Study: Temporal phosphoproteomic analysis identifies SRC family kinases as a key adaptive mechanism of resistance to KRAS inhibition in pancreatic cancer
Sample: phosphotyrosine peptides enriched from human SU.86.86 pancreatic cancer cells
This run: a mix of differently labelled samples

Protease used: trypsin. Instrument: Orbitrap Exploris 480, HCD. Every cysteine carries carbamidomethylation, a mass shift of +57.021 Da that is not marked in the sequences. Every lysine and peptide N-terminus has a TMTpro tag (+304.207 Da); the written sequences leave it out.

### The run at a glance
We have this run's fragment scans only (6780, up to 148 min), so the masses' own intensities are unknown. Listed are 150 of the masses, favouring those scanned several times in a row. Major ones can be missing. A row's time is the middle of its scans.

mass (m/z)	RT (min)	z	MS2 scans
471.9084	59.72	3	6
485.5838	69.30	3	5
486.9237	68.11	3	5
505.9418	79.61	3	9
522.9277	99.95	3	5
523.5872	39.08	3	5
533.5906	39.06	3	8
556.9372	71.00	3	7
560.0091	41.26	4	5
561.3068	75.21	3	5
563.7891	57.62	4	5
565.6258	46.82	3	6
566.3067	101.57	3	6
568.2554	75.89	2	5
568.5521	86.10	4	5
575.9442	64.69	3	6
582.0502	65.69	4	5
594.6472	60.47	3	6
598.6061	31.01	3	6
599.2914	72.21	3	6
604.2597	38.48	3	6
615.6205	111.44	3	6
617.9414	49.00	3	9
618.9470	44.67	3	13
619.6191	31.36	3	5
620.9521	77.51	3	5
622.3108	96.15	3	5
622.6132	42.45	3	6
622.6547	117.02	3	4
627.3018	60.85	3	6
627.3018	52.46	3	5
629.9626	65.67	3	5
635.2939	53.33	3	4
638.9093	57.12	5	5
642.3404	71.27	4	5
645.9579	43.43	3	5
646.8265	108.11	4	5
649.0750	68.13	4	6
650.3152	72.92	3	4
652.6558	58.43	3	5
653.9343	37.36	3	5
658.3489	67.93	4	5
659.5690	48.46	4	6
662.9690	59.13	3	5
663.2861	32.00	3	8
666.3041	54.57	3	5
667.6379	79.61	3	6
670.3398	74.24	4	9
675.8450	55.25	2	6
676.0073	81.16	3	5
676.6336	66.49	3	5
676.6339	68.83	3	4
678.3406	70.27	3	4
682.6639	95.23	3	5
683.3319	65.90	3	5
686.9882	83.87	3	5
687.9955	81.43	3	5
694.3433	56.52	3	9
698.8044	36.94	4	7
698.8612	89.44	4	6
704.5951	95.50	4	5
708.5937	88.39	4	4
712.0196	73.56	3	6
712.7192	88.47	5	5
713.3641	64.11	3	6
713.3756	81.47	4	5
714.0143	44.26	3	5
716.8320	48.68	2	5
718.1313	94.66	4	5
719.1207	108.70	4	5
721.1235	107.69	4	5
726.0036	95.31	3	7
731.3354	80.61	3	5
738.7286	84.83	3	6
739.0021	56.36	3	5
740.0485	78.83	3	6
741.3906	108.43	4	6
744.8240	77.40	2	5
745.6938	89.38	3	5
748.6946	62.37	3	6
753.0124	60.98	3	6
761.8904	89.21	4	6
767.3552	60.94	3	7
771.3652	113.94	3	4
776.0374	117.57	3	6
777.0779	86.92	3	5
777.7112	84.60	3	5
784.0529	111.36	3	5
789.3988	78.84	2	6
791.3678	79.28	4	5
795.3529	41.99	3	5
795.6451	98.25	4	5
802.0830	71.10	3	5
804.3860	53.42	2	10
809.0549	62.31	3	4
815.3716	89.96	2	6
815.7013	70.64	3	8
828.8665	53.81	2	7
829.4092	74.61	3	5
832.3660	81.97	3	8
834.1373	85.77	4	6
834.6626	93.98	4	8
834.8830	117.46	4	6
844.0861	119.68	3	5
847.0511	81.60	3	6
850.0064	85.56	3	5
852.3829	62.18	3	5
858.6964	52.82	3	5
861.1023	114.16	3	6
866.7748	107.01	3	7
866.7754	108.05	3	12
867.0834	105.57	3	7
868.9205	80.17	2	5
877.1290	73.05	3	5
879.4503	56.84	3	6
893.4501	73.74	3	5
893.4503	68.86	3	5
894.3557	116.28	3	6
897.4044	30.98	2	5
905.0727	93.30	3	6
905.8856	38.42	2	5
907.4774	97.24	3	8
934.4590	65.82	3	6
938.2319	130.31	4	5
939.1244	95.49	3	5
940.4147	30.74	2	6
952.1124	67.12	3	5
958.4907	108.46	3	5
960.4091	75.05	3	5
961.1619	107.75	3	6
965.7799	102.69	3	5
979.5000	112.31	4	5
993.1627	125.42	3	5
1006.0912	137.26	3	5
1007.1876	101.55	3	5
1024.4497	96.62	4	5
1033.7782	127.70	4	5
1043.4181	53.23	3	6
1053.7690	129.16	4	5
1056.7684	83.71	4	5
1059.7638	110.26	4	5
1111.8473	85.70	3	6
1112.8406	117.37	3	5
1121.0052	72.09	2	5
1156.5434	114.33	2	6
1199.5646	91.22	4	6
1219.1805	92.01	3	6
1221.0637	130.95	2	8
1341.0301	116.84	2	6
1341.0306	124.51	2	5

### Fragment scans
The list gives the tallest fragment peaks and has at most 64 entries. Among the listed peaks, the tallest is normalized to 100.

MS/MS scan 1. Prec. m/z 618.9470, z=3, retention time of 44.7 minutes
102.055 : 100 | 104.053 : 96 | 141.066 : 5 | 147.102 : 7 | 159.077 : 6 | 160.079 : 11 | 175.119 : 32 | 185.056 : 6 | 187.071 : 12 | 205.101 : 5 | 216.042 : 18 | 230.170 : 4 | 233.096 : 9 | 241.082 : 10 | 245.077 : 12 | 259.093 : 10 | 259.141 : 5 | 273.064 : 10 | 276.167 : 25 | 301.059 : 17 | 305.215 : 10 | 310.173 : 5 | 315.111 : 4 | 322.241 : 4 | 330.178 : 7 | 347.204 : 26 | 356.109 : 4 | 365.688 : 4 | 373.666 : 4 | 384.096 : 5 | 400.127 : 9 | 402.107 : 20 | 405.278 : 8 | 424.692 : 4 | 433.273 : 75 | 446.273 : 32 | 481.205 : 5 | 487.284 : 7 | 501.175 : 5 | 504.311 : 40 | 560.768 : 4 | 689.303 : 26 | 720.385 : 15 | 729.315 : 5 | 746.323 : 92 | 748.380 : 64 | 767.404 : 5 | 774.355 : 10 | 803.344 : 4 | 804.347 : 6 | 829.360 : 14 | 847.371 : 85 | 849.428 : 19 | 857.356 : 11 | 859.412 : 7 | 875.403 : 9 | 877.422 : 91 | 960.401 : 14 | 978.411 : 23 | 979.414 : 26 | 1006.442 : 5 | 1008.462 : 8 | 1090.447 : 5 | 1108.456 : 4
Putative peptide: QADEEMTGY(ph)VATR [0.99]
From: Mitogen-activated protein kinase 11 (MAPK11, Q15759)
Peaks accounted for:
  102.055 E immonium
  104.053 M immonium
  141.066 int(TG-H2O)
  159.077 int(TG)
  175.119 y_1
  187.071 int(AD)
  205.101 int(MT-CO)
  216.042 Y(ph) immonium
  233.096 int(MT)
  241.082 int(EE-H2O)
  245.077 int(DE)
  259.093 int(EE)
  259.141 y_2-NH3
  273.064 int(GY(ph)-CO)
  276.167 y_2
  301.059 int(GY(ph))
  305.215 whole tag
  330.178 y_3-NH3
  347.204 y_3
  373.666 y_6(2+)
  384.096 int(TGY(ph)-H2O)
  400.127 int(GY(ph)V)
  402.107 int(TGY(ph))
  405.278 a_1
  433.273 b_1
  446.273 y_4
  487.284 b_2-NH3
  501.175 int(TGY(ph)V)
  504.311 b_2
  689.303 y_5
  720.385 a_4
  746.323 y_6
  748.380 b_4
  829.360 y_7-H2O
  847.371 y_7
  849.428 a_5
  859.412 b_5-H2O
  877.422 b_5
  960.401 y_8-H2O
  978.411 y_8
  979.414 y_8 13C
  1008.462 b_6

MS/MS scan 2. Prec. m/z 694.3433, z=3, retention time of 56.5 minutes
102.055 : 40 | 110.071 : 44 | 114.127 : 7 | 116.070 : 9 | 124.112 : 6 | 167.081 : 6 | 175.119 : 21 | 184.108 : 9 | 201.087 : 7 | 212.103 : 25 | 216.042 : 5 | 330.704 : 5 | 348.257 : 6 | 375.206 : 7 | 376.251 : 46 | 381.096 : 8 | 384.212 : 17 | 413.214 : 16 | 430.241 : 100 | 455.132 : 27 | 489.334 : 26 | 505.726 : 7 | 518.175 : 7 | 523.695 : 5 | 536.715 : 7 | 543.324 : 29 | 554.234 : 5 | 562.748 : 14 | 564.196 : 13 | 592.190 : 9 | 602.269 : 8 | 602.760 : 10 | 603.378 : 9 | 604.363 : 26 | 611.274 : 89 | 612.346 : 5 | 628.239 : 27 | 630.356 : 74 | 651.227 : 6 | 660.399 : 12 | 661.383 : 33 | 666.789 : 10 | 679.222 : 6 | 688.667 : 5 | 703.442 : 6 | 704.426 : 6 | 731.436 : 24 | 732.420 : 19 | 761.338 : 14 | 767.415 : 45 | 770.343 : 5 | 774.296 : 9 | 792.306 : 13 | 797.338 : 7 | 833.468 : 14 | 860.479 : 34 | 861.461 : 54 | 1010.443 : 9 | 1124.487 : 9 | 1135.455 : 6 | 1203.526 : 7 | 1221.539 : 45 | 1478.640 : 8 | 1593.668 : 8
Putative peptide: ALNGAEPNY(ph)HSLPSAR [0.99]
From: Ragulator complex protein LAMTOR1 (LAMTOR1, Q6IAA8)
Peaks accounted for:
  102.055 E immonium
  110.071 H immonium
  175.119 y_1
  184.108 int(PN-CO)
  201.087 int(AE)
  212.103 int(PN)
  216.042 Y(ph) immonium
  348.257 a_1
  375.206 y_7-H2O(2+)
  376.251 b_1
  381.096 int(Y(ph)H)
  384.212 y_7(2+)
  413.214 y_4-NH3
  430.241 y_4
  455.132 int(PNY(ph))
  489.334 b_2
  505.726 y_8(2+)
  543.324 y_5
  554.234 y_9-NH3(2+)
  562.748 y_9(2+)
  592.190 int(PNY(ph)H)
  602.269 y_10-H2O(2+)
  602.760 y_10-NH3(2+)
  603.378 b_3
  611.274 y_10(2+)
  612.346 y_6-H2O
  630.356 y_6
  660.399 b_4
  666.789 y_11-H2O(2+)
  679.222 int(PNY(ph)HS)
  688.667 precursor-NH3(3+)
  703.442 a_5
  731.436 b_5
  761.338 b_11-NH3(2+)
  767.415 y_7
  792.306 int(PNY(ph)HSL)
  860.479 b_6
  1010.443 y_8
  1124.487 y_9
  1203.526 y_10-H2O
  1221.539 y_10
  1478.640 y_13

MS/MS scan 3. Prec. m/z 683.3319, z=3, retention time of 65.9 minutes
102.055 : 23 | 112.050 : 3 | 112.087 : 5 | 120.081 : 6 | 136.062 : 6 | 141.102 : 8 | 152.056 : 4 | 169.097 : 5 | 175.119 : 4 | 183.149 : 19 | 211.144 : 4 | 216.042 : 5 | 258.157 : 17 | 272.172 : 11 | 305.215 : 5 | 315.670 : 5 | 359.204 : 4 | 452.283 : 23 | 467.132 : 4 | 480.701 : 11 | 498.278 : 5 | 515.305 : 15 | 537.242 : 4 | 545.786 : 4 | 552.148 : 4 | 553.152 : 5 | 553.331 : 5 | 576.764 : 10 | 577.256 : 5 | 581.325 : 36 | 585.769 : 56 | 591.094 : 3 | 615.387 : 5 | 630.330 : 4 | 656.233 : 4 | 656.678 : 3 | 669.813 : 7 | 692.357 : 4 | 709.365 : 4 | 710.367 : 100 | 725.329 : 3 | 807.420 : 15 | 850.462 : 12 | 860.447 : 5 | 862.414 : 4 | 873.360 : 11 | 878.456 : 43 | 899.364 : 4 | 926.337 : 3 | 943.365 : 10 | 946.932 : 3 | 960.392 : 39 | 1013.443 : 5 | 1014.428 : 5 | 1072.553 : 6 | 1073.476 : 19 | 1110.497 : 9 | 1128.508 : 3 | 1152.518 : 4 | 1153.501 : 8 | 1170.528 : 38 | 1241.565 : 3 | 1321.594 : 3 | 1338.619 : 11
Putative peptide: FEEPAPLSY(ph)DSRPR [0.99]
From: Tight junction protein 1 (TJP1, Q07157)
Peaks accounted for:
  102.055 E immonium
  112.087 R-NH3 immonium
  120.081 F immonium
  141.102 int(PA-CO)
  169.097 int(PA)
  175.119 y_1
  183.149 int(PL-CO)
  211.144 int(PL)
  216.042 Y(ph) immonium
  258.157 y_4(2+)
  272.172 y_2
  305.215 whole tag
  315.670 y_5(2+)
  452.283 b_1
  480.701 y_7(2+)
  498.278 y_4-NH3
  515.305 y_4
  537.242 y_8(2+)
  553.331 a_2
  576.764 y_9-H2O(2+)
  577.256 y_9-NH3(2+)
  581.325 b_2
  585.769 y_9(2+)
  630.330 y_5
  656.233 int(PLSY(ph)D)
  669.813 y_11(2+)
  692.357 b_3-H2O
  710.367 b_3
  725.329 y_12-H2O(2+)
  807.420 b_4
  850.462 a_5
  860.447 b_5-H2O
  873.360 y_6
  878.456 b_5
  943.365 y_7-NH3
  960.392 y_7
  1073.476 y_8
  1152.518 y_9-H2O
  1153.501 y_9-NH3
  1170.528 y_9
  1241.565 y_10
  1321.594 y_11-NH3
  1338.619 y_11

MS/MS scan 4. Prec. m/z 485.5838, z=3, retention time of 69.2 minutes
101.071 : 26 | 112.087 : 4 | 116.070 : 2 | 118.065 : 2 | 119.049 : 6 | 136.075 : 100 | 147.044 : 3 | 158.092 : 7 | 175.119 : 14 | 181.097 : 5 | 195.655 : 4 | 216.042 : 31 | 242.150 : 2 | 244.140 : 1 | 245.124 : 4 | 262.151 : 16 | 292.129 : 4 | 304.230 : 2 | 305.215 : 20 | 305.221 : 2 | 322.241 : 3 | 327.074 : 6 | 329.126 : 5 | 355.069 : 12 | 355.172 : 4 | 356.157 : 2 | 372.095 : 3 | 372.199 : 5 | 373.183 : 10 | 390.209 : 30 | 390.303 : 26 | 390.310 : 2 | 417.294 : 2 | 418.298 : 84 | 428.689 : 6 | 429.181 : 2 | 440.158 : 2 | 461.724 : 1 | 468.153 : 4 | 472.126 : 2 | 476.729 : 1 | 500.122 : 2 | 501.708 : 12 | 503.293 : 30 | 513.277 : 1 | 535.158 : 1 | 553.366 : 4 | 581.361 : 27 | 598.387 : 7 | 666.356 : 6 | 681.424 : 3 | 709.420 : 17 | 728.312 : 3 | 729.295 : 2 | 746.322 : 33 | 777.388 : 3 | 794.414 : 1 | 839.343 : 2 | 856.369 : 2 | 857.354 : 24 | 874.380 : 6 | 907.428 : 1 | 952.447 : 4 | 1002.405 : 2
Putative peptide: IYQY(ph)IQSR [0.99]
From: Dual specificity tyrosine-phosphorylation-regulated kinase 1A (DYRK1A, Q13627) (or a close relative)
Peaks accounted for:
  101.071 Q immonium
  112.087 R-NH3 immonium
  136.075 Y immonium
  158.092 y_1-NH3
  175.119 y_1
  216.042 Y(ph) immonium
  242.150 int(IQ)
  244.140 y_2-H2O
  245.124 y_2-NH3
  262.151 y_2
  292.129 y_6(3+)
  305.215 whole tag
  372.095 int(QY(ph))
  372.199 y_3-H2O
  373.183 y_3-NH3
  390.209 y_3
  390.303 a_1
  418.298 b_1
  428.689 y_6-H2O(2+)
  429.181 y_6-NH3(2+)
  503.293 y_4
  535.158 int(YQY(ph))
  553.366 a_2
  581.361 b_2
  681.424 a_3
  709.420 b_3
  728.312 y_5-H2O
  729.295 y_5-NH3
  746.322 y_5
  856.369 y_6-H2O
  857.354 y_6-NH3
  874.380 y_6
  952.447 b_4

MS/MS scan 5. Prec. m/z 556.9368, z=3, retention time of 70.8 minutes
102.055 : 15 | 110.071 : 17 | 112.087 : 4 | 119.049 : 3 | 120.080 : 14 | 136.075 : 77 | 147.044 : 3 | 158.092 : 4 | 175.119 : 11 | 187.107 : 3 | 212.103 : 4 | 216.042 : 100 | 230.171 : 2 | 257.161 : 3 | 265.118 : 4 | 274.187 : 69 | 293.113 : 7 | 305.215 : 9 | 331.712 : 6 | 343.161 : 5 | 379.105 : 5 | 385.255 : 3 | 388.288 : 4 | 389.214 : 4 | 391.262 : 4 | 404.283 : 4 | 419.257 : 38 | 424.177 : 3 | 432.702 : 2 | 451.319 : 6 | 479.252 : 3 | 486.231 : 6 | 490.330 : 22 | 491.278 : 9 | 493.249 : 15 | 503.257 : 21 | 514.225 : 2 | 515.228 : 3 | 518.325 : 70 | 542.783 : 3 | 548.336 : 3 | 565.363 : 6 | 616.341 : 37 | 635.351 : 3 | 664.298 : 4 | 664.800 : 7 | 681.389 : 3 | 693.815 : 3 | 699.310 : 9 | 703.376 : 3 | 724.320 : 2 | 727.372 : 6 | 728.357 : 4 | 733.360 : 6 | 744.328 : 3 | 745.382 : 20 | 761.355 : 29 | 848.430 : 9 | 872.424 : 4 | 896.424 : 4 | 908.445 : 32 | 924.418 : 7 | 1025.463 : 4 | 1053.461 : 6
Putative peptide: NVY(ph)YELNDVR [0.99]
From: Sickle tail protein homolog (KIAA1217, Q5T5P2)
Peaks accounted for:
  102.055 E immonium
  112.087 R-NH3 immonium
  136.075 Y immonium
  158.092 y_1-NH3
  175.119 y_1
  216.042 Y(ph) immonium
  257.161 y_2-NH3
  265.118 int(YE-CO)
  274.187 y_2
  293.113 int(YE)
  305.215 whole tag
  343.161 int(LND)
  389.214 y_3
  391.262 a_1
  419.257 b_1
  486.231 y_4-NH3
  490.330 a_2
  503.257 y_4
  518.325 b_2
  616.341 y_5
  727.372 y_6-H2O
  728.357 y_6-NH3
  733.360 a_3
  744.328 b_3-NH3
  745.382 y_6
  761.355 b_3
  896.424 a_4
  908.445 y_7
  924.418 b_4
  1025.463 a_5
  1053.461 b_5

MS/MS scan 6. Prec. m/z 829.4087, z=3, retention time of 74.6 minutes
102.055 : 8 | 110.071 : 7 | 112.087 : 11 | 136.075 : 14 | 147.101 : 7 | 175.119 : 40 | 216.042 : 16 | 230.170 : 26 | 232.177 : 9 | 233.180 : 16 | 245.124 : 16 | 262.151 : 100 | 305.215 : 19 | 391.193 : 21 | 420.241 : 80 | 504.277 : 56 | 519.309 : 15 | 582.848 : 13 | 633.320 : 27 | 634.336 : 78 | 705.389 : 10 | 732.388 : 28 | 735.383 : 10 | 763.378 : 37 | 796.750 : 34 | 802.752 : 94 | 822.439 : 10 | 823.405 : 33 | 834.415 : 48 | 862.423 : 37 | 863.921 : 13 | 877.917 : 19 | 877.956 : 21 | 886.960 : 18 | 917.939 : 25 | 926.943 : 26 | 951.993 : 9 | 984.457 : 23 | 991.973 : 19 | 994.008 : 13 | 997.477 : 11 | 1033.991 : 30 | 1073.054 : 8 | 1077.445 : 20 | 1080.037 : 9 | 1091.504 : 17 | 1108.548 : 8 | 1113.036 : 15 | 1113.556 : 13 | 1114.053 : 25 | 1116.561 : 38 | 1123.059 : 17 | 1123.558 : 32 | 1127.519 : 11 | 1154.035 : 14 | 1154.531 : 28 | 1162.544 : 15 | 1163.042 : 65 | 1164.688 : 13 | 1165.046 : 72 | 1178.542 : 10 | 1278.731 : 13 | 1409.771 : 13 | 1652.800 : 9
Putative peptide: DVDEAY(ph)MNKVELESR [0.99]
From: Keratin, type II cytoskeletal 8 (KRT8, P05787) (or a close relative)
Peaks accounted for:
  102.055 E immonium
  112.087 R-NH3 immonium
  136.075 Y immonium
  175.119 y_1
  216.042 Y(ph) immonium
  245.124 y_2-NH3
  262.151 y_2
  305.215 whole tag
  391.193 y_3
  420.241 b_1
  504.277 y_4
  519.309 b_2
  582.848 y_7(2+)
  633.320 y_5
  634.336 b_3
  705.389 y_9(2+)
  732.388 y_6
  735.383 a_4
  763.378 b_4
  796.750 precursor-H3PO4(3+)
  823.405 precursor-H2O(3+)
  834.415 b_5
  862.423 y_11(2+)
  877.917 b_9(2+)
  917.939 y_12-H2O(2+)
  926.943 y_12(2+)
  984.457 y_13(2+)
  991.973 b_11(2+)
  1033.991 y_14(2+)
  1077.445 b_6
  1113.036 b_13(2+)
  1164.688 y_7
  1278.731 y_8
  1409.771 y_9
  1652.800 y_10

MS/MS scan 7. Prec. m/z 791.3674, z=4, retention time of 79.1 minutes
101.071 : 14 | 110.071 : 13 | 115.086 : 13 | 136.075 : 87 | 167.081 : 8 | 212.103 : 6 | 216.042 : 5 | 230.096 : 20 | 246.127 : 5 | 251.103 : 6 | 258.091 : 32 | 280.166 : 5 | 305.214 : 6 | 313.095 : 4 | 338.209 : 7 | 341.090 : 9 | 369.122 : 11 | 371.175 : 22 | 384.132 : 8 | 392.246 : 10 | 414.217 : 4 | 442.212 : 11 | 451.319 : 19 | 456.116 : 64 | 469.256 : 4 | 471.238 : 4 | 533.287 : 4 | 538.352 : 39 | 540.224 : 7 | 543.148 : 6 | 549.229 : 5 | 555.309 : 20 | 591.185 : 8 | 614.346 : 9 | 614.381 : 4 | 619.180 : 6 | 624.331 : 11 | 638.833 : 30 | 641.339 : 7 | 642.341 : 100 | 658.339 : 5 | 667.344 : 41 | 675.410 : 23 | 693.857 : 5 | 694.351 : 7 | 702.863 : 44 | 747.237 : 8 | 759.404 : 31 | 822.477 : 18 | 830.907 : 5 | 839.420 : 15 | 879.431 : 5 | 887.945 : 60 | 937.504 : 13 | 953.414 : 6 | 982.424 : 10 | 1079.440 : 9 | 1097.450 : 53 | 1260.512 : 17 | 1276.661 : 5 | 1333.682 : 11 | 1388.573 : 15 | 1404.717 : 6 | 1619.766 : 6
Putative peptide: SYSPY(ph)DYQPCLAGPNQDFHSK [0.99]
From: Tensin-1 (TNS1, Q9HBL0)
Peaks accounted for:
  101.071 Q immonium
  110.071 H immonium
  136.075 Y immonium
  212.103 int(PN)
  216.042 Y(ph) immonium
  230.096 int(PC-CO)
  251.103 int(YS)
  258.091 int(PC)
  305.214 whole tag
  313.095 int(PY(ph)-CO)
  338.209 y_3(2+)
  341.090 int(PY(ph))
  371.175 int(PCL)
  392.246 b_1
  442.212 int(PCLA)
  451.319 y_1
  456.116 int(PY(ph)D)
  469.256 y_5(2+)
  533.287 y_6(2+)
  538.352 y_2
  543.148 int(SPY(ph)D)
  555.309 b_2
  591.185 int(YSPY(ph))
  614.346 a_3
  619.180 int(PY(ph)DY)
  624.331 b_3-H2O
  638.833 y_8(2+)
  642.341 b_3
  658.339 y_9-H2O(2+)
  667.344 y_9(2+)
  675.410 y_3
  693.857 y_10-H2O(2+)
  694.351 y_10-NH3(2+)
  702.863 y_10(2+)
  747.237 int(PY(ph)DYQ)
  759.404 y_11(2+)
  822.477 y_4
  830.907 y_12-NH3(2+)
  839.420 y_12(2+)
  879.431 y_13-NH3(2+)
  887.945 y_13(2+)
  937.504 y_5
  982.424 b_5
  1079.440 b_6-H2O
  1097.450 b_6
  1260.512 b_7
  1276.661 y_8
  1333.682 y_9
  1388.573 b_8
  1404.717 y_10

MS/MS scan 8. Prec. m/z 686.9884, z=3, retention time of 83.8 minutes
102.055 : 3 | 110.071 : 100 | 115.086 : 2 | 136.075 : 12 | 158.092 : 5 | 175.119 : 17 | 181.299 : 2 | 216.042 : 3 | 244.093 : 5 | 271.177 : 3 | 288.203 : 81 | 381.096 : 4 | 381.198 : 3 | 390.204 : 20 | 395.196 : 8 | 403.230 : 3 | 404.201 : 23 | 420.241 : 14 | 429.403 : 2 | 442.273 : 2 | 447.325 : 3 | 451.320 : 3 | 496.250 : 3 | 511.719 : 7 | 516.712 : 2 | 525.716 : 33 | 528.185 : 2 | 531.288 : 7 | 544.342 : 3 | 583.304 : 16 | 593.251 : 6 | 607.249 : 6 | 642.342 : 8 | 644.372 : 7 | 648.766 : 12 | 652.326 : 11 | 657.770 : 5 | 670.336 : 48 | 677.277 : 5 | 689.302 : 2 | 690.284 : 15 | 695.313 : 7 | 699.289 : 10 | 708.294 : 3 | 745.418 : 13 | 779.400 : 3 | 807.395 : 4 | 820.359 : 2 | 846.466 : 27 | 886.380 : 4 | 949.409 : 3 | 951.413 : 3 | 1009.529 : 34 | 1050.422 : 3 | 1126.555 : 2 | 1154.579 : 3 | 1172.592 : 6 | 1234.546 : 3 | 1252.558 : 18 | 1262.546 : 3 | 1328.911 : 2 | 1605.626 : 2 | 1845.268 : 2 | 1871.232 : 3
Putative peptide: DYSHY(ph)YTTIQDLR [0.99]
From: Keratin, type I cytoskeletal 19 (KRT19, P08727) (or a close relative)
Peaks accounted for:
  110.071 H immonium
  136.075 Y immonium
  158.092 y_1-NH3
  175.119 y_1
  216.042 Y(ph) immonium
  244.093 int(QD)
  271.177 y_2-NH3
  288.203 y_2
  381.096 int(HY(ph))
  395.196 b_4-H2O(2+)
  403.230 y_3
  404.201 b_4(2+)
  420.241 b_1
  516.712 b_5-H2O(2+)
  525.716 b_5(2+)
  531.288 y_4
  583.304 b_2
  607.249 b_6(2+)
  642.342 a_3
  644.372 y_5
  648.766 b_7-H2O(2+)
  652.326 b_3-H2O
  657.770 b_7(2+)
  670.336 b_3
  695.313 y_10(2+)
  699.289 b_8-H2O(2+)
  708.294 b_8(2+)
  745.418 y_6
  779.400 a_4
  807.395 b_4
  820.359 y_12(2+)
  846.466 y_7
  886.380 b_11(2+)
  1009.529 y_8
  1050.422 b_5
  1234.546 y_9-H2O
  1252.558 y_9

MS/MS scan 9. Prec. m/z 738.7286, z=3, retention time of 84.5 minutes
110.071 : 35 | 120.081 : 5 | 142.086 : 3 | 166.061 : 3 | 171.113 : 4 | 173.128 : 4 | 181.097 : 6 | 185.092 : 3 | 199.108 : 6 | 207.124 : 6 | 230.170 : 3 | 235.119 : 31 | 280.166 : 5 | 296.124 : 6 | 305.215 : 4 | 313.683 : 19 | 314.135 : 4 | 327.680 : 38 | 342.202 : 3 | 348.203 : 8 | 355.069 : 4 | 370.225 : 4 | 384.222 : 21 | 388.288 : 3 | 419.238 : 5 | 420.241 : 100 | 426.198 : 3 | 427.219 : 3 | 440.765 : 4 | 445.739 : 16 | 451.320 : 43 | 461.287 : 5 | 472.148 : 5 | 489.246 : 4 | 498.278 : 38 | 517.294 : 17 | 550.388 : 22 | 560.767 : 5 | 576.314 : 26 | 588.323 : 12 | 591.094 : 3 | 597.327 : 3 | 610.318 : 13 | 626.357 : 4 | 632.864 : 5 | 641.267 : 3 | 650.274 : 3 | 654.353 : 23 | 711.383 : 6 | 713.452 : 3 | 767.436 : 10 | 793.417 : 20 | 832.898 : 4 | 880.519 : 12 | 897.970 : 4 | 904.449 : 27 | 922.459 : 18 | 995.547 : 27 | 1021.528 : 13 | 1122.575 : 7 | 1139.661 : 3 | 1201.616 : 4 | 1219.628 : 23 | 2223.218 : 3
Putative peptide: DPHLLDPTVEY(ph)VK [0.99]
From: Breast cancer anti-estrogen resistance protein 3 (BCAR3, O75815)
Peaks accounted for:
  110.071 H immonium
  171.113 int(PT-CO)
  181.097 int(PT-H2O)
  199.108 int(PT)
  207.124 int(PH-CO)
  235.119 int(PH)
  296.124 int(DPT-H2O)
  305.215 whole tag
  314.135 int(DPT)
  327.680 b_3(2+)
  342.202 int(LLD)
  348.203 int(PHL)
  384.222 b_4(2+)
  420.241 b_1
  427.219 int(LDPT)
  440.765 b_5(2+)
  451.320 y_1
  461.287 int(PHLL)
  472.148 int(VEY(ph))
  498.278 b_6(2+)
  517.294 b_2
  550.388 y_2
  576.314 int(PHLLD)
  588.323 b_8-H2O(2+)
  597.327 b_8(2+)
  610.318 y_7(2+)
  626.357 a_3
  654.353 b_3
  711.383 b_10(2+)
  767.436 b_4
  793.417 y_3
  832.898 b_11(2+)
  880.519 b_5
  897.970 y_12(2+)
  904.449 y_4-H2O
  922.459 y_4
  995.547 b_6
  1021.528 y_5
  1122.575 y_6
  1201.616 y_7-H2O
  1219.628 y_7

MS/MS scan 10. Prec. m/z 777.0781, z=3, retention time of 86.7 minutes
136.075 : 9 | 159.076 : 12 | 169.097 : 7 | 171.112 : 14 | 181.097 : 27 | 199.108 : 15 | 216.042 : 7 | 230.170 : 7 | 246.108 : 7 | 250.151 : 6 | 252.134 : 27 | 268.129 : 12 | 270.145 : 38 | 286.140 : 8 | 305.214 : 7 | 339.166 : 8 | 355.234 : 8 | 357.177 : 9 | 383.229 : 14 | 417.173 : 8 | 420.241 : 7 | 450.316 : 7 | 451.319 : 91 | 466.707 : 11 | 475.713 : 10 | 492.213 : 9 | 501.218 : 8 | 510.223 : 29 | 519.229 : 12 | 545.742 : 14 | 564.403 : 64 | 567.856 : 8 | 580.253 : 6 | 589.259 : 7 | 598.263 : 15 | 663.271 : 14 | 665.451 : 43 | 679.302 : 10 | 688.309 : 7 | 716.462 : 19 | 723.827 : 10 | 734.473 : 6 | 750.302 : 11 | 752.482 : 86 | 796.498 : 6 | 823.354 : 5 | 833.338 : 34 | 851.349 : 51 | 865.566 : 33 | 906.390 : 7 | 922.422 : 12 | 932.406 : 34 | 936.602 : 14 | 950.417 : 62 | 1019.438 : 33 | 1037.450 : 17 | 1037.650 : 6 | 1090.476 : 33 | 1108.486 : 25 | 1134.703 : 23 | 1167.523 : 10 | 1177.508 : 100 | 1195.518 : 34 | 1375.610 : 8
Putative peptide: DY(ph)STVSASPTALSTLK [0.99]
From: Rho guanine nucleotide exchange factor 5 (ARHGEF5, Q12774)
Peaks accounted for:
  136.075 Y immonium
  159.076 int(SA)
  171.112 int(PT-CO)
  181.097 int(PT-H2O)
  199.108 int(PT)
  216.042 Y(ph) immonium
  246.108 int(SAS)
  252.134 int(PTA-H2O)
  268.129 int(SPT-H2O)
  270.145 int(PTA)
  286.140 int(SPT)
  305.214 whole tag
  357.177 int(ASPT)
  383.229 int(PTAL)
  420.241 b_1
  451.319 y_1
  564.403 y_2
  567.856 y_8(2+)
  663.271 b_2
  665.451 y_3
  734.473 y_4-H2O
  750.302 b_3
  752.482 y_4
  823.354 a_4
  833.338 b_4-H2O
  851.349 b_4
  865.566 y_5
  922.422 a_5
  932.406 b_5-H2O
  936.602 y_6
  950.417 b_5
  1019.438 b_6-H2O
  1037.450 b_6
  1037.650 y_7
  1090.476 b_7-H2O
  1108.486 b_7
  1134.703 y_8
  1167.523 a_8
  1177.508 b_8-H2O
  1195.518 b_8
  1375.610 b_10-H2O

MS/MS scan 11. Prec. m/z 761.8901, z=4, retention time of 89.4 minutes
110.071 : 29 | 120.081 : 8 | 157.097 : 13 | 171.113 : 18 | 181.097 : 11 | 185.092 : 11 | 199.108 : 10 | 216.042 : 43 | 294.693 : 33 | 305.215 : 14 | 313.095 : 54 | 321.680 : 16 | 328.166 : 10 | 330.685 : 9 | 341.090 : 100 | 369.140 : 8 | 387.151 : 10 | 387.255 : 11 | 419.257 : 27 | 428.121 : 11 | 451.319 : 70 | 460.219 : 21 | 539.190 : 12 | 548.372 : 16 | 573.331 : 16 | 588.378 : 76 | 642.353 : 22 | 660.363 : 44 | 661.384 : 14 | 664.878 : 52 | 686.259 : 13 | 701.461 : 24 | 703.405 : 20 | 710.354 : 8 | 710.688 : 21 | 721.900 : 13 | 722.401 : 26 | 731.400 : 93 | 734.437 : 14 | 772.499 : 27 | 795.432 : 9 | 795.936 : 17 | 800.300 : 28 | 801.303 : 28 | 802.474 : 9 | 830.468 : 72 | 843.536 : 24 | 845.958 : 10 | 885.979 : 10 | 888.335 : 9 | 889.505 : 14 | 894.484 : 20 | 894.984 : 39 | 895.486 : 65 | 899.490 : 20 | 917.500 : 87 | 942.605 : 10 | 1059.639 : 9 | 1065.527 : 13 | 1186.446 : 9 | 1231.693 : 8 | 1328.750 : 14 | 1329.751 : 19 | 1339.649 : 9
Putative peptide: GGPGSAVSPY(ph)PTFNPSSDVAALHK [0.98]
From: Annexin A1 (ANXA1, P04083)
Peaks accounted for:
  110.071 H immonium
  120.081 F immonium
  157.097 int(SP-CO)
  171.113 int(AV)
  181.097 int(PT-H2O)
  185.092 int(SP)
  199.108 int(PT)
  216.042 Y(ph) immonium
  294.693 y_2(2+)
  305.215 whole tag
  313.095 int(PY(ph)-CO)
  341.090 int(PY(ph))
  387.151 int(PSSD)
  419.257 b_2
  428.121 int(SPY(ph))
  451.319 y_1
  460.219 int(PTFN)
  539.190 int(PY(ph)PT)
  573.331 b_4
  588.378 y_2
  642.353 b_5-H2O
  660.363 b_5
  664.878 y_10(2+)
  686.259 int(PY(ph)PTF)
  701.461 y_3
  703.405 a_6
  721.900 y_11(2+)
  731.400 b_6
  772.499 y_4
  795.432 y_12(2+)
  795.936 y_12(2+) 13C
  800.300 int(PY(ph)PTFN)
  801.303 int(PY(ph)PTFN) 13C
  802.474 a_7
  830.468 b_7
  843.536 y_5
  845.958 y_13(2+)
  885.979 y_14-NH3(2+)
  889.505 a_8
  894.484 y_14(2+)
  894.984 y_14(2+) 13C
  895.486 y_14(2+) 13C2
  899.490 b_8-H2O
  917.500 b_8
  942.605 y_6
  1231.693 y_9
  1328.750 y_10
  1329.751 y_10 13C

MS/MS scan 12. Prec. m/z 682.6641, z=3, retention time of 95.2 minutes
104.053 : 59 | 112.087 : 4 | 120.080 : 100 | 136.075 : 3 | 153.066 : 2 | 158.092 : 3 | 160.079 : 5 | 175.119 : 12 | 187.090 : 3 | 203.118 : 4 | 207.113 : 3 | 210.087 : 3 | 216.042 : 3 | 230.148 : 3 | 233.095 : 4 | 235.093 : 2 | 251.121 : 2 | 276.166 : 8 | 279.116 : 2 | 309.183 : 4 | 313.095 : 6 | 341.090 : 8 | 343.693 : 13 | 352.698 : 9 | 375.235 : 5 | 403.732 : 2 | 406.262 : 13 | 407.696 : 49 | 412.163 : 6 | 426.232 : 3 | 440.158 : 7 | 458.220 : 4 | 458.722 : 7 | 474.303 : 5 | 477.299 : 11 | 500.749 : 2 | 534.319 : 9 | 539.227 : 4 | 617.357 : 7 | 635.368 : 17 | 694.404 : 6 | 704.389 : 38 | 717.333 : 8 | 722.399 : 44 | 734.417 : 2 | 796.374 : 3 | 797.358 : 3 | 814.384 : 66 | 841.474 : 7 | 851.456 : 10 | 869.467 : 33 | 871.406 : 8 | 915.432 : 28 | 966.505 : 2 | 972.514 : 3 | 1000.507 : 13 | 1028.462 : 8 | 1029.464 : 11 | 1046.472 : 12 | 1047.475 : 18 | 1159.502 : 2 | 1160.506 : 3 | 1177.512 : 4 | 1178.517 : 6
Putative peptide: TAGTSFMMTPY(ph)VVTR [0.99]
From: Mitogen-activated protein kinase 8 (MAPK8, P45983) (or a close relative)
Peaks accounted for:
  104.053 M immonium
  112.087 R-NH3 immonium
  120.080 F immonium
  136.075 Y immonium
  158.092 y_1-NH3
  175.119 y_1
  216.042 Y(ph) immonium
  233.095 int(MT)
  251.121 int(FM-CO)
  276.166 y_2
  279.116 int(FM)
  313.095 int(PY(ph)-CO)
  341.090 int(PY(ph))
  375.235 y_3
  406.262 b_1
  407.696 y_6(2+)
  440.158 int(PY(ph)V)
  458.220 y_7(2+)
  474.303 y_4
  477.299 b_2
  534.319 b_3
  539.227 int(PY(ph)VV)
  617.357 b_4-H2O
  635.368 b_4
  694.404 a_5
  704.389 b_5-H2O
  717.333 y_5
  722.399 b_5
  796.374 y_6-H2O
  797.358 y_6-NH3
  814.384 y_6
  841.474 a_6
  851.456 b_6-H2O
  869.467 b_6
  915.432 y_7
  972.514 a_7
  1000.507 b_7
  1028.462 y_8-H2O
  1046.472 y_8
  1159.502 y_9-H2O
  1160.506 y_9-H2O 13C
  1177.512 y_9

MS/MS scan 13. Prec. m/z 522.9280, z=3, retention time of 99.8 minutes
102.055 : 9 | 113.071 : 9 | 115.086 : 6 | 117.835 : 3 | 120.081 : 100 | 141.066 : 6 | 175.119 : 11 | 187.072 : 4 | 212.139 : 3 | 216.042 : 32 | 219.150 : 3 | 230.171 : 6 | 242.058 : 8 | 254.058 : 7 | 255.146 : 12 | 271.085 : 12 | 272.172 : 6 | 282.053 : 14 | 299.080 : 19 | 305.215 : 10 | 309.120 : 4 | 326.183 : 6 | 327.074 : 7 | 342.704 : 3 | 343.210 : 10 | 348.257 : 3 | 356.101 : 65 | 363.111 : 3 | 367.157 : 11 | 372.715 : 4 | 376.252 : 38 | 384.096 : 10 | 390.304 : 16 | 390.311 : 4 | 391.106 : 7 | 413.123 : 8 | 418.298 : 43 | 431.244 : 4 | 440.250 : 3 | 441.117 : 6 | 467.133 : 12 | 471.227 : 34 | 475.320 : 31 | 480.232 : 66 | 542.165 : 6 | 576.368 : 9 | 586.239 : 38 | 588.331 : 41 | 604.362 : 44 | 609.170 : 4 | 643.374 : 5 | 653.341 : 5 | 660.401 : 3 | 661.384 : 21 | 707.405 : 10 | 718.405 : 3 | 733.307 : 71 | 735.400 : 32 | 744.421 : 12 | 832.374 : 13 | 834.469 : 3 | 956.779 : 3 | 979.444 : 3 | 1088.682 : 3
Putative peptide: APDFVFY(ph)APR [0.99]
From: Ezrin (EZR, P15311) (or a close relative)
Peaks accounted for:
  120.081 F immonium
  175.119 y_1
  216.042 Y(ph) immonium
  255.146 y_2-NH3
  272.172 y_2
  305.215 whole tag
  326.183 y_3-NH3
  343.210 y_3
  348.257 a_1
  367.157 y_5(2+)
  376.252 b_1
  586.239 y_4
  588.331 b_3
  707.405 a_4
  733.307 y_5
  735.400 b_4
  832.374 y_6
  834.469 b_5
  979.444 y_7

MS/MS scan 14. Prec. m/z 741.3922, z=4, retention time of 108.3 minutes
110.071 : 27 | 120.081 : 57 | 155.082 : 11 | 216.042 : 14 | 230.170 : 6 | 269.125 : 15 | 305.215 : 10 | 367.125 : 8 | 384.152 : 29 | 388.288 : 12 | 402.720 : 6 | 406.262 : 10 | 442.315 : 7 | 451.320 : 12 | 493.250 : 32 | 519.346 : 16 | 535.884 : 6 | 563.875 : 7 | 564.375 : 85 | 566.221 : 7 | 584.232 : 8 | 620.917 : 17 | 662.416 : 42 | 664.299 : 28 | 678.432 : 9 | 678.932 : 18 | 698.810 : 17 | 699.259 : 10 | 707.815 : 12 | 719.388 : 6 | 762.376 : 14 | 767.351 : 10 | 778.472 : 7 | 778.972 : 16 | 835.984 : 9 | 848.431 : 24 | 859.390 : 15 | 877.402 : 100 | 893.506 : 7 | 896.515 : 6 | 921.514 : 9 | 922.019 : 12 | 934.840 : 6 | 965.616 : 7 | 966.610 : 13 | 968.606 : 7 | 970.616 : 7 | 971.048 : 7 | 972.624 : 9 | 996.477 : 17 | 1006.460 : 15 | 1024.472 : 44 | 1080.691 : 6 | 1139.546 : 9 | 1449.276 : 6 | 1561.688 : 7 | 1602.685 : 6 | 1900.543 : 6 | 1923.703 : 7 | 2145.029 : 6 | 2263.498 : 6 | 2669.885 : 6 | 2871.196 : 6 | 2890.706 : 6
Putative peptide: TLY(ph)DFPGNDAEDLPFKK [0.99]
From: Crk-like protein (CRKL, P46109)
Peaks accounted for:
  120.081 F immonium
  155.082 int(PG)
  216.042 Y(ph) immonium
  269.125 int(PGN)
  305.215 whole tag
  384.152 int(PGND)
  406.262 b_1
  442.315 y_2(2+)
  451.320 y_1
  519.346 b_2
  564.375 y_4(2+)
  584.232 int(PGNDAE)
  620.917 y_5(2+)
  678.432 y_6(2+)
  762.376 b_3
  778.472 y_8(2+)
  835.984 y_9(2+)
  859.390 b_4-H2O
  877.402 b_4
  921.514 y_11(2+)
  922.019 y_11(2+) 13C
  996.477 a_5
  1006.460 b_5-H2O
  1024.472 b_5

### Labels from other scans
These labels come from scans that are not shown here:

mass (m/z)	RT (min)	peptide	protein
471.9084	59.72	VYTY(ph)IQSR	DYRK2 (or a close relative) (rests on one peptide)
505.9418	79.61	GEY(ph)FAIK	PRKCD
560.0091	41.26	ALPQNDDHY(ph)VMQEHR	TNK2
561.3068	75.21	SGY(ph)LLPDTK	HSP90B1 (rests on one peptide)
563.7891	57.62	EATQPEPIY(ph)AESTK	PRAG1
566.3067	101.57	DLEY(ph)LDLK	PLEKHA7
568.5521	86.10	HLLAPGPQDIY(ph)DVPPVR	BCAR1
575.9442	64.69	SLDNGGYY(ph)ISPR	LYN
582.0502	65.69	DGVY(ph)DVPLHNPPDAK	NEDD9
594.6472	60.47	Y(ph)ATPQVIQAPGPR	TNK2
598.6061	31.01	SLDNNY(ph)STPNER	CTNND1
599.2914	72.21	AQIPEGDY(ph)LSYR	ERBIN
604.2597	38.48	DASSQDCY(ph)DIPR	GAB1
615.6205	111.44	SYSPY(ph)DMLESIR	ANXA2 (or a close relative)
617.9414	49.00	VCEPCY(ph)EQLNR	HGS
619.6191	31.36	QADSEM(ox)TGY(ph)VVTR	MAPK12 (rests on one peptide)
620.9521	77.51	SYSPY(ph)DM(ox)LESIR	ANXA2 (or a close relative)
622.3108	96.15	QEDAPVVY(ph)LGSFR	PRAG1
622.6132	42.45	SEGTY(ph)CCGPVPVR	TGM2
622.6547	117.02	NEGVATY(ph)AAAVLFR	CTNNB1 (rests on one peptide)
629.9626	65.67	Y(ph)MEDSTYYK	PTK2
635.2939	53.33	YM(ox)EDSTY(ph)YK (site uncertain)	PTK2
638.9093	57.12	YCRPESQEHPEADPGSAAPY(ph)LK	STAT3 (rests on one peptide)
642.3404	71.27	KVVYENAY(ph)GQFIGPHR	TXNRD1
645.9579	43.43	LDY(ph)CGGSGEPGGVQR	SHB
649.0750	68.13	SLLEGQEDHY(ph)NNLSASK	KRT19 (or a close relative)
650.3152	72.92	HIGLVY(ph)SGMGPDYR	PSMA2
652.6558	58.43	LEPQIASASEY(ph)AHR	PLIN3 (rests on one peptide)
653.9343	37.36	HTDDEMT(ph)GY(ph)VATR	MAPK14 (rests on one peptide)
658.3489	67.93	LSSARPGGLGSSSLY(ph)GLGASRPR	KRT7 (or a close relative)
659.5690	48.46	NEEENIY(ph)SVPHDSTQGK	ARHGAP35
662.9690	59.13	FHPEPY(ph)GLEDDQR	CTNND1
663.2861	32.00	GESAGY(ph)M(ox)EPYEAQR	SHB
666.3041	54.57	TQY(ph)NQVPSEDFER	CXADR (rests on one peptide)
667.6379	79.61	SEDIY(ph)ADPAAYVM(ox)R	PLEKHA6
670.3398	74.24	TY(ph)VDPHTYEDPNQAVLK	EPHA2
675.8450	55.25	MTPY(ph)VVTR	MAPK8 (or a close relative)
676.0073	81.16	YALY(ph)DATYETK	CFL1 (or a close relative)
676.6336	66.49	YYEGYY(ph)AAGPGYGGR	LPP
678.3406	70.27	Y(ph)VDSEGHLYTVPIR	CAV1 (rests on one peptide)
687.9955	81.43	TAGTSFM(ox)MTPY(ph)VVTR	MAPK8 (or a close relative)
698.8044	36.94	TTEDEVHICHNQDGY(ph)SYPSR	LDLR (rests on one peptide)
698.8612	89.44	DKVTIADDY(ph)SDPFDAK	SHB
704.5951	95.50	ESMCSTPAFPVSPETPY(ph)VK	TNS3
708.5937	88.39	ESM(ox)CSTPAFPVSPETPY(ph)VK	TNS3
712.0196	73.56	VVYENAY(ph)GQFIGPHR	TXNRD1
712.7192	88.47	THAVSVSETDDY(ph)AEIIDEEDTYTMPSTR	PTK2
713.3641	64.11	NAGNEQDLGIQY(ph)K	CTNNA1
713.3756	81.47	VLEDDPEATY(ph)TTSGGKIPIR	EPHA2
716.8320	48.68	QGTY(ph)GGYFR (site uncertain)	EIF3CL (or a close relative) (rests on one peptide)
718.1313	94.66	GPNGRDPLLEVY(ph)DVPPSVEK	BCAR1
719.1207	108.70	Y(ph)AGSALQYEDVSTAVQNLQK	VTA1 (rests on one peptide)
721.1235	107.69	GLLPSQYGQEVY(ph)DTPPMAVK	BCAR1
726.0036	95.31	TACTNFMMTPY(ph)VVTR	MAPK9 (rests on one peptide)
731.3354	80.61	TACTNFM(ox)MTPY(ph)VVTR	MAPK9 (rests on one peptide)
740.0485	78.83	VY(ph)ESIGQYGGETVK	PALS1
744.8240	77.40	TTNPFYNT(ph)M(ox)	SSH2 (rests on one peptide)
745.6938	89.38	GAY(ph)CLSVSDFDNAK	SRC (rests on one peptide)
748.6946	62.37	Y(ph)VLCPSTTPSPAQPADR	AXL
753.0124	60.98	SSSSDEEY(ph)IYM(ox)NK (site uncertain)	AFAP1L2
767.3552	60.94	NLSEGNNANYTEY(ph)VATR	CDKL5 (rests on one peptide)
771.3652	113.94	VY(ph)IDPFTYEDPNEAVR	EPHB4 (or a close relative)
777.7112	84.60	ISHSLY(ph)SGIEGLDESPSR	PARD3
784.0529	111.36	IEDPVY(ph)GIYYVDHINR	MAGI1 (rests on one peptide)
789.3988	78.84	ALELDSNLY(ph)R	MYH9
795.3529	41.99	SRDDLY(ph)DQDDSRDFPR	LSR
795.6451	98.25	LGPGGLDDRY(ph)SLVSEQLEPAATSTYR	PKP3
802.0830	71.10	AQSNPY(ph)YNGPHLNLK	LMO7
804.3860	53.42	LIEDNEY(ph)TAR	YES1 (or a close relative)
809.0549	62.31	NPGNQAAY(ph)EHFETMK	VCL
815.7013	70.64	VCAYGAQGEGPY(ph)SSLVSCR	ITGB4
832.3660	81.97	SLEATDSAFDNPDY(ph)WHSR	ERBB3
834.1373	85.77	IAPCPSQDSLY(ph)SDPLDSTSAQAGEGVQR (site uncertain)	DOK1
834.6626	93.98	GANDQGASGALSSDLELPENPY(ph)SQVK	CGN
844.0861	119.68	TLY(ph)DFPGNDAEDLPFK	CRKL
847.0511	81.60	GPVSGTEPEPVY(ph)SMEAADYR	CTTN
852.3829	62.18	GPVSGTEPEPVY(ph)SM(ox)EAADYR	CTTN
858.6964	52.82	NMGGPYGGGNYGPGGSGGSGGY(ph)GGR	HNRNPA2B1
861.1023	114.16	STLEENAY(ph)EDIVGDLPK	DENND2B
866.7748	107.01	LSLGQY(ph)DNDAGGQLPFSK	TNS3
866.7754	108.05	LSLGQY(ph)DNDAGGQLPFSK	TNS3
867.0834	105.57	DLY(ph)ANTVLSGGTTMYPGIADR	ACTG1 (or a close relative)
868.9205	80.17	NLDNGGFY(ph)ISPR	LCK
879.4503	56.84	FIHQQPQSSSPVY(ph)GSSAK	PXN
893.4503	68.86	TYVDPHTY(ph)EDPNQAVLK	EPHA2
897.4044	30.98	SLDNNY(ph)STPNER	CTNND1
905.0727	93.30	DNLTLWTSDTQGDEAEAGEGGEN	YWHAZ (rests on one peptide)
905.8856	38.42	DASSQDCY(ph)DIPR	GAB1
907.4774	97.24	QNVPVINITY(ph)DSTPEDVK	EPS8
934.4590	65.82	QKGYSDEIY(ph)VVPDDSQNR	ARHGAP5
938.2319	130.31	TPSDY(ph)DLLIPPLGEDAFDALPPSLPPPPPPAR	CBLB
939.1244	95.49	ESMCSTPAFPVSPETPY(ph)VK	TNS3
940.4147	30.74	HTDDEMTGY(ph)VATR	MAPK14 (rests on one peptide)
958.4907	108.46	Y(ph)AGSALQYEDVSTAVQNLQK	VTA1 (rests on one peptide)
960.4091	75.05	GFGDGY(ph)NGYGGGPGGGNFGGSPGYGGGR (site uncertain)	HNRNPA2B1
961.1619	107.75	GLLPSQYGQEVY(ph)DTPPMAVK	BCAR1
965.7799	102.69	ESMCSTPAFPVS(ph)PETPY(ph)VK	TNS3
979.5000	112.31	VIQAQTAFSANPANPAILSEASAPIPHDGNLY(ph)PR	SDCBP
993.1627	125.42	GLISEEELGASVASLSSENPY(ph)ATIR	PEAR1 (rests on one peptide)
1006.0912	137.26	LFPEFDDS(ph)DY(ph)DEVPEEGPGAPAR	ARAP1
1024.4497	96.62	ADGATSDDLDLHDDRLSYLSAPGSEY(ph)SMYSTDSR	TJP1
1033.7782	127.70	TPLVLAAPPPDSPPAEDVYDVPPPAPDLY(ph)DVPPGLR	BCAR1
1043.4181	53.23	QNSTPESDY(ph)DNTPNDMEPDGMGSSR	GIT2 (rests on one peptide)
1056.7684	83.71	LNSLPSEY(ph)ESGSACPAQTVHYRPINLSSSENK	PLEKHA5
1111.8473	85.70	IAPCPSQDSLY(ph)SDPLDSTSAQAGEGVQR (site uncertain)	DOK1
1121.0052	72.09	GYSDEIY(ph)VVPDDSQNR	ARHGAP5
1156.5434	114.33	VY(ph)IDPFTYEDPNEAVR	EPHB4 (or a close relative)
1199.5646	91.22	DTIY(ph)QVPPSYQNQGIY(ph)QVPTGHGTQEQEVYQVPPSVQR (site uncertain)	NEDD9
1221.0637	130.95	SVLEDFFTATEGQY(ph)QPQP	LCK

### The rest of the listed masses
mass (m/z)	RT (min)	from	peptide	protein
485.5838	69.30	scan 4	IYQY(ph)IQSR	DYRK1A (or a close relative)
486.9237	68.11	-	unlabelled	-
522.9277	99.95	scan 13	APDFVFY(ph)APR	EZR (or a close relative)
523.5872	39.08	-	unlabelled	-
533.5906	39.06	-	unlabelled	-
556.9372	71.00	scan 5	NVY(ph)YELNDVR	KIAA1217
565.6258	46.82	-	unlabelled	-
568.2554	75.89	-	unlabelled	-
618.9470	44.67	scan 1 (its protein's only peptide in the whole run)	QADEEMTGY(ph)VATR	MAPK11 (rests on one peptide)
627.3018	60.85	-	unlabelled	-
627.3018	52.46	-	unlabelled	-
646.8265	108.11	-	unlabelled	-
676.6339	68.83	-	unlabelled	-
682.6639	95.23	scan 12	TAGTSFMMTPY(ph)VVTR	MAPK8 (or a close relative)
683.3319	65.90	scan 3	FEEPAPLSY(ph)DSRPR	TJP1
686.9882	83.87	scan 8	DYSHY(ph)YTTIQDLR	KRT19 (or a close relative)
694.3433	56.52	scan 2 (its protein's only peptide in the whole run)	ALNGAEPNY(ph)HSLPSAR	LAMTOR1 (rests on one peptide)
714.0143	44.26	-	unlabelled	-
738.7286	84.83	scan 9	DPHLLDPTVEY(ph)VK	BCAR3
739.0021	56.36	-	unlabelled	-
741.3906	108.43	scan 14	TLY(ph)DFPGNDAEDLPFKK	CRKL
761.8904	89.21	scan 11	GGPGSAVSPY(ph)PTFNPSSDVAALHK	ANXA1
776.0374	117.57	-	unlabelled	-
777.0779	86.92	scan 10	DY(ph)STVSASPTALSTLK	ARHGEF5
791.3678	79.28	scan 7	SYSPY(ph)DYQPCLAGPNQDFHSK	TNS1
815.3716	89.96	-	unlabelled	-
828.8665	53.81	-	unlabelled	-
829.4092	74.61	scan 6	DVDEAY(ph)MNKVELESR	KRT8 (or a close relative)
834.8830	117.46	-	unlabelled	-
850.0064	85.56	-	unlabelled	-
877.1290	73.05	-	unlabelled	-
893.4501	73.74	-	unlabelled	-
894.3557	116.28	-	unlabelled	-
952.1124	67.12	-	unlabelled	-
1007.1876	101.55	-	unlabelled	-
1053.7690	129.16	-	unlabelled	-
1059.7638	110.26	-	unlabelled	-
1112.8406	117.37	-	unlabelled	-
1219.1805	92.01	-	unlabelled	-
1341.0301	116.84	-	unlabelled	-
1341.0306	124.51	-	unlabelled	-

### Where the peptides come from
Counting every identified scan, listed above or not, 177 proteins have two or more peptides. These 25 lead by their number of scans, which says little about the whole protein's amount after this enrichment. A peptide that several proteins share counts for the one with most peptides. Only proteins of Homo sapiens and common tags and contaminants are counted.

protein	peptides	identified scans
Focal adhesion kinase 1 (PTK2, Q05397)	4	334
Breast cancer anti-estrogen resistance protein 1 (BCAR1, P56945)	14	172
Catenin delta-1 (CTNND1, O60716)	13	171
Tight junction protein 1 (TJP1, Q07157)	16	101
Tensin-3 (TNS3, Q68CZ2)	8	100
Enhancer of filamentation 1 (NEDD9, Q14511)	14	93
SH2 domain-containing adapter protein B (SHB, Q15464)	10	87
Retinoic acid-induced protein 3 (GPRC5A, Q8NFJ5)	2	83
Plakophilin-3 (PKP3, Q9Y446)	5	79
Paxillin (PXN, P49023)	4	75
Annexin A2 (ANXA2, P07355)	11	74
Mitogen-activated protein kinase 8 (MAPK8, P45983) (or a close relative)	2	71
Pleckstrin homology domain-containing family A member 7 (PLEKHA7, Q6IQ23)	13	53
SHC-transforming protein 1 (SHC1, P29353)	2	51
Tight junction protein 2 (TJP2, Q9UDY2)	8	48
Tyrosine-protein kinase Lck (LCK, P06239)	2	46
Activated CDC42 kinase 1 (TNK2, Q07912)	6	44
Pleckstrin homology domain-containing family A member 6 (PLEKHA6, Q9Y2H5)	6	43
Ephrin type-A receptor 2 (EPHA2, P29317)	5	43
Lipoma-preferred partner (LPP, Q93052)	4	40
GRB2-associated-binding protein 1 (GAB1, Q13480)	9	39
Keratin, type II cytoskeletal 7 (KRT7, P08729)	5	38
Actin, cytoplasmic 2 (ACTG1, P63261) (or a close relative)	9	37
Kanadaptin (SLC4A1AP, Q9BWU0)	2	35
Inactive tyrosine-protein kinase PRAG1 (PRAG1, Q86YV5)	5	33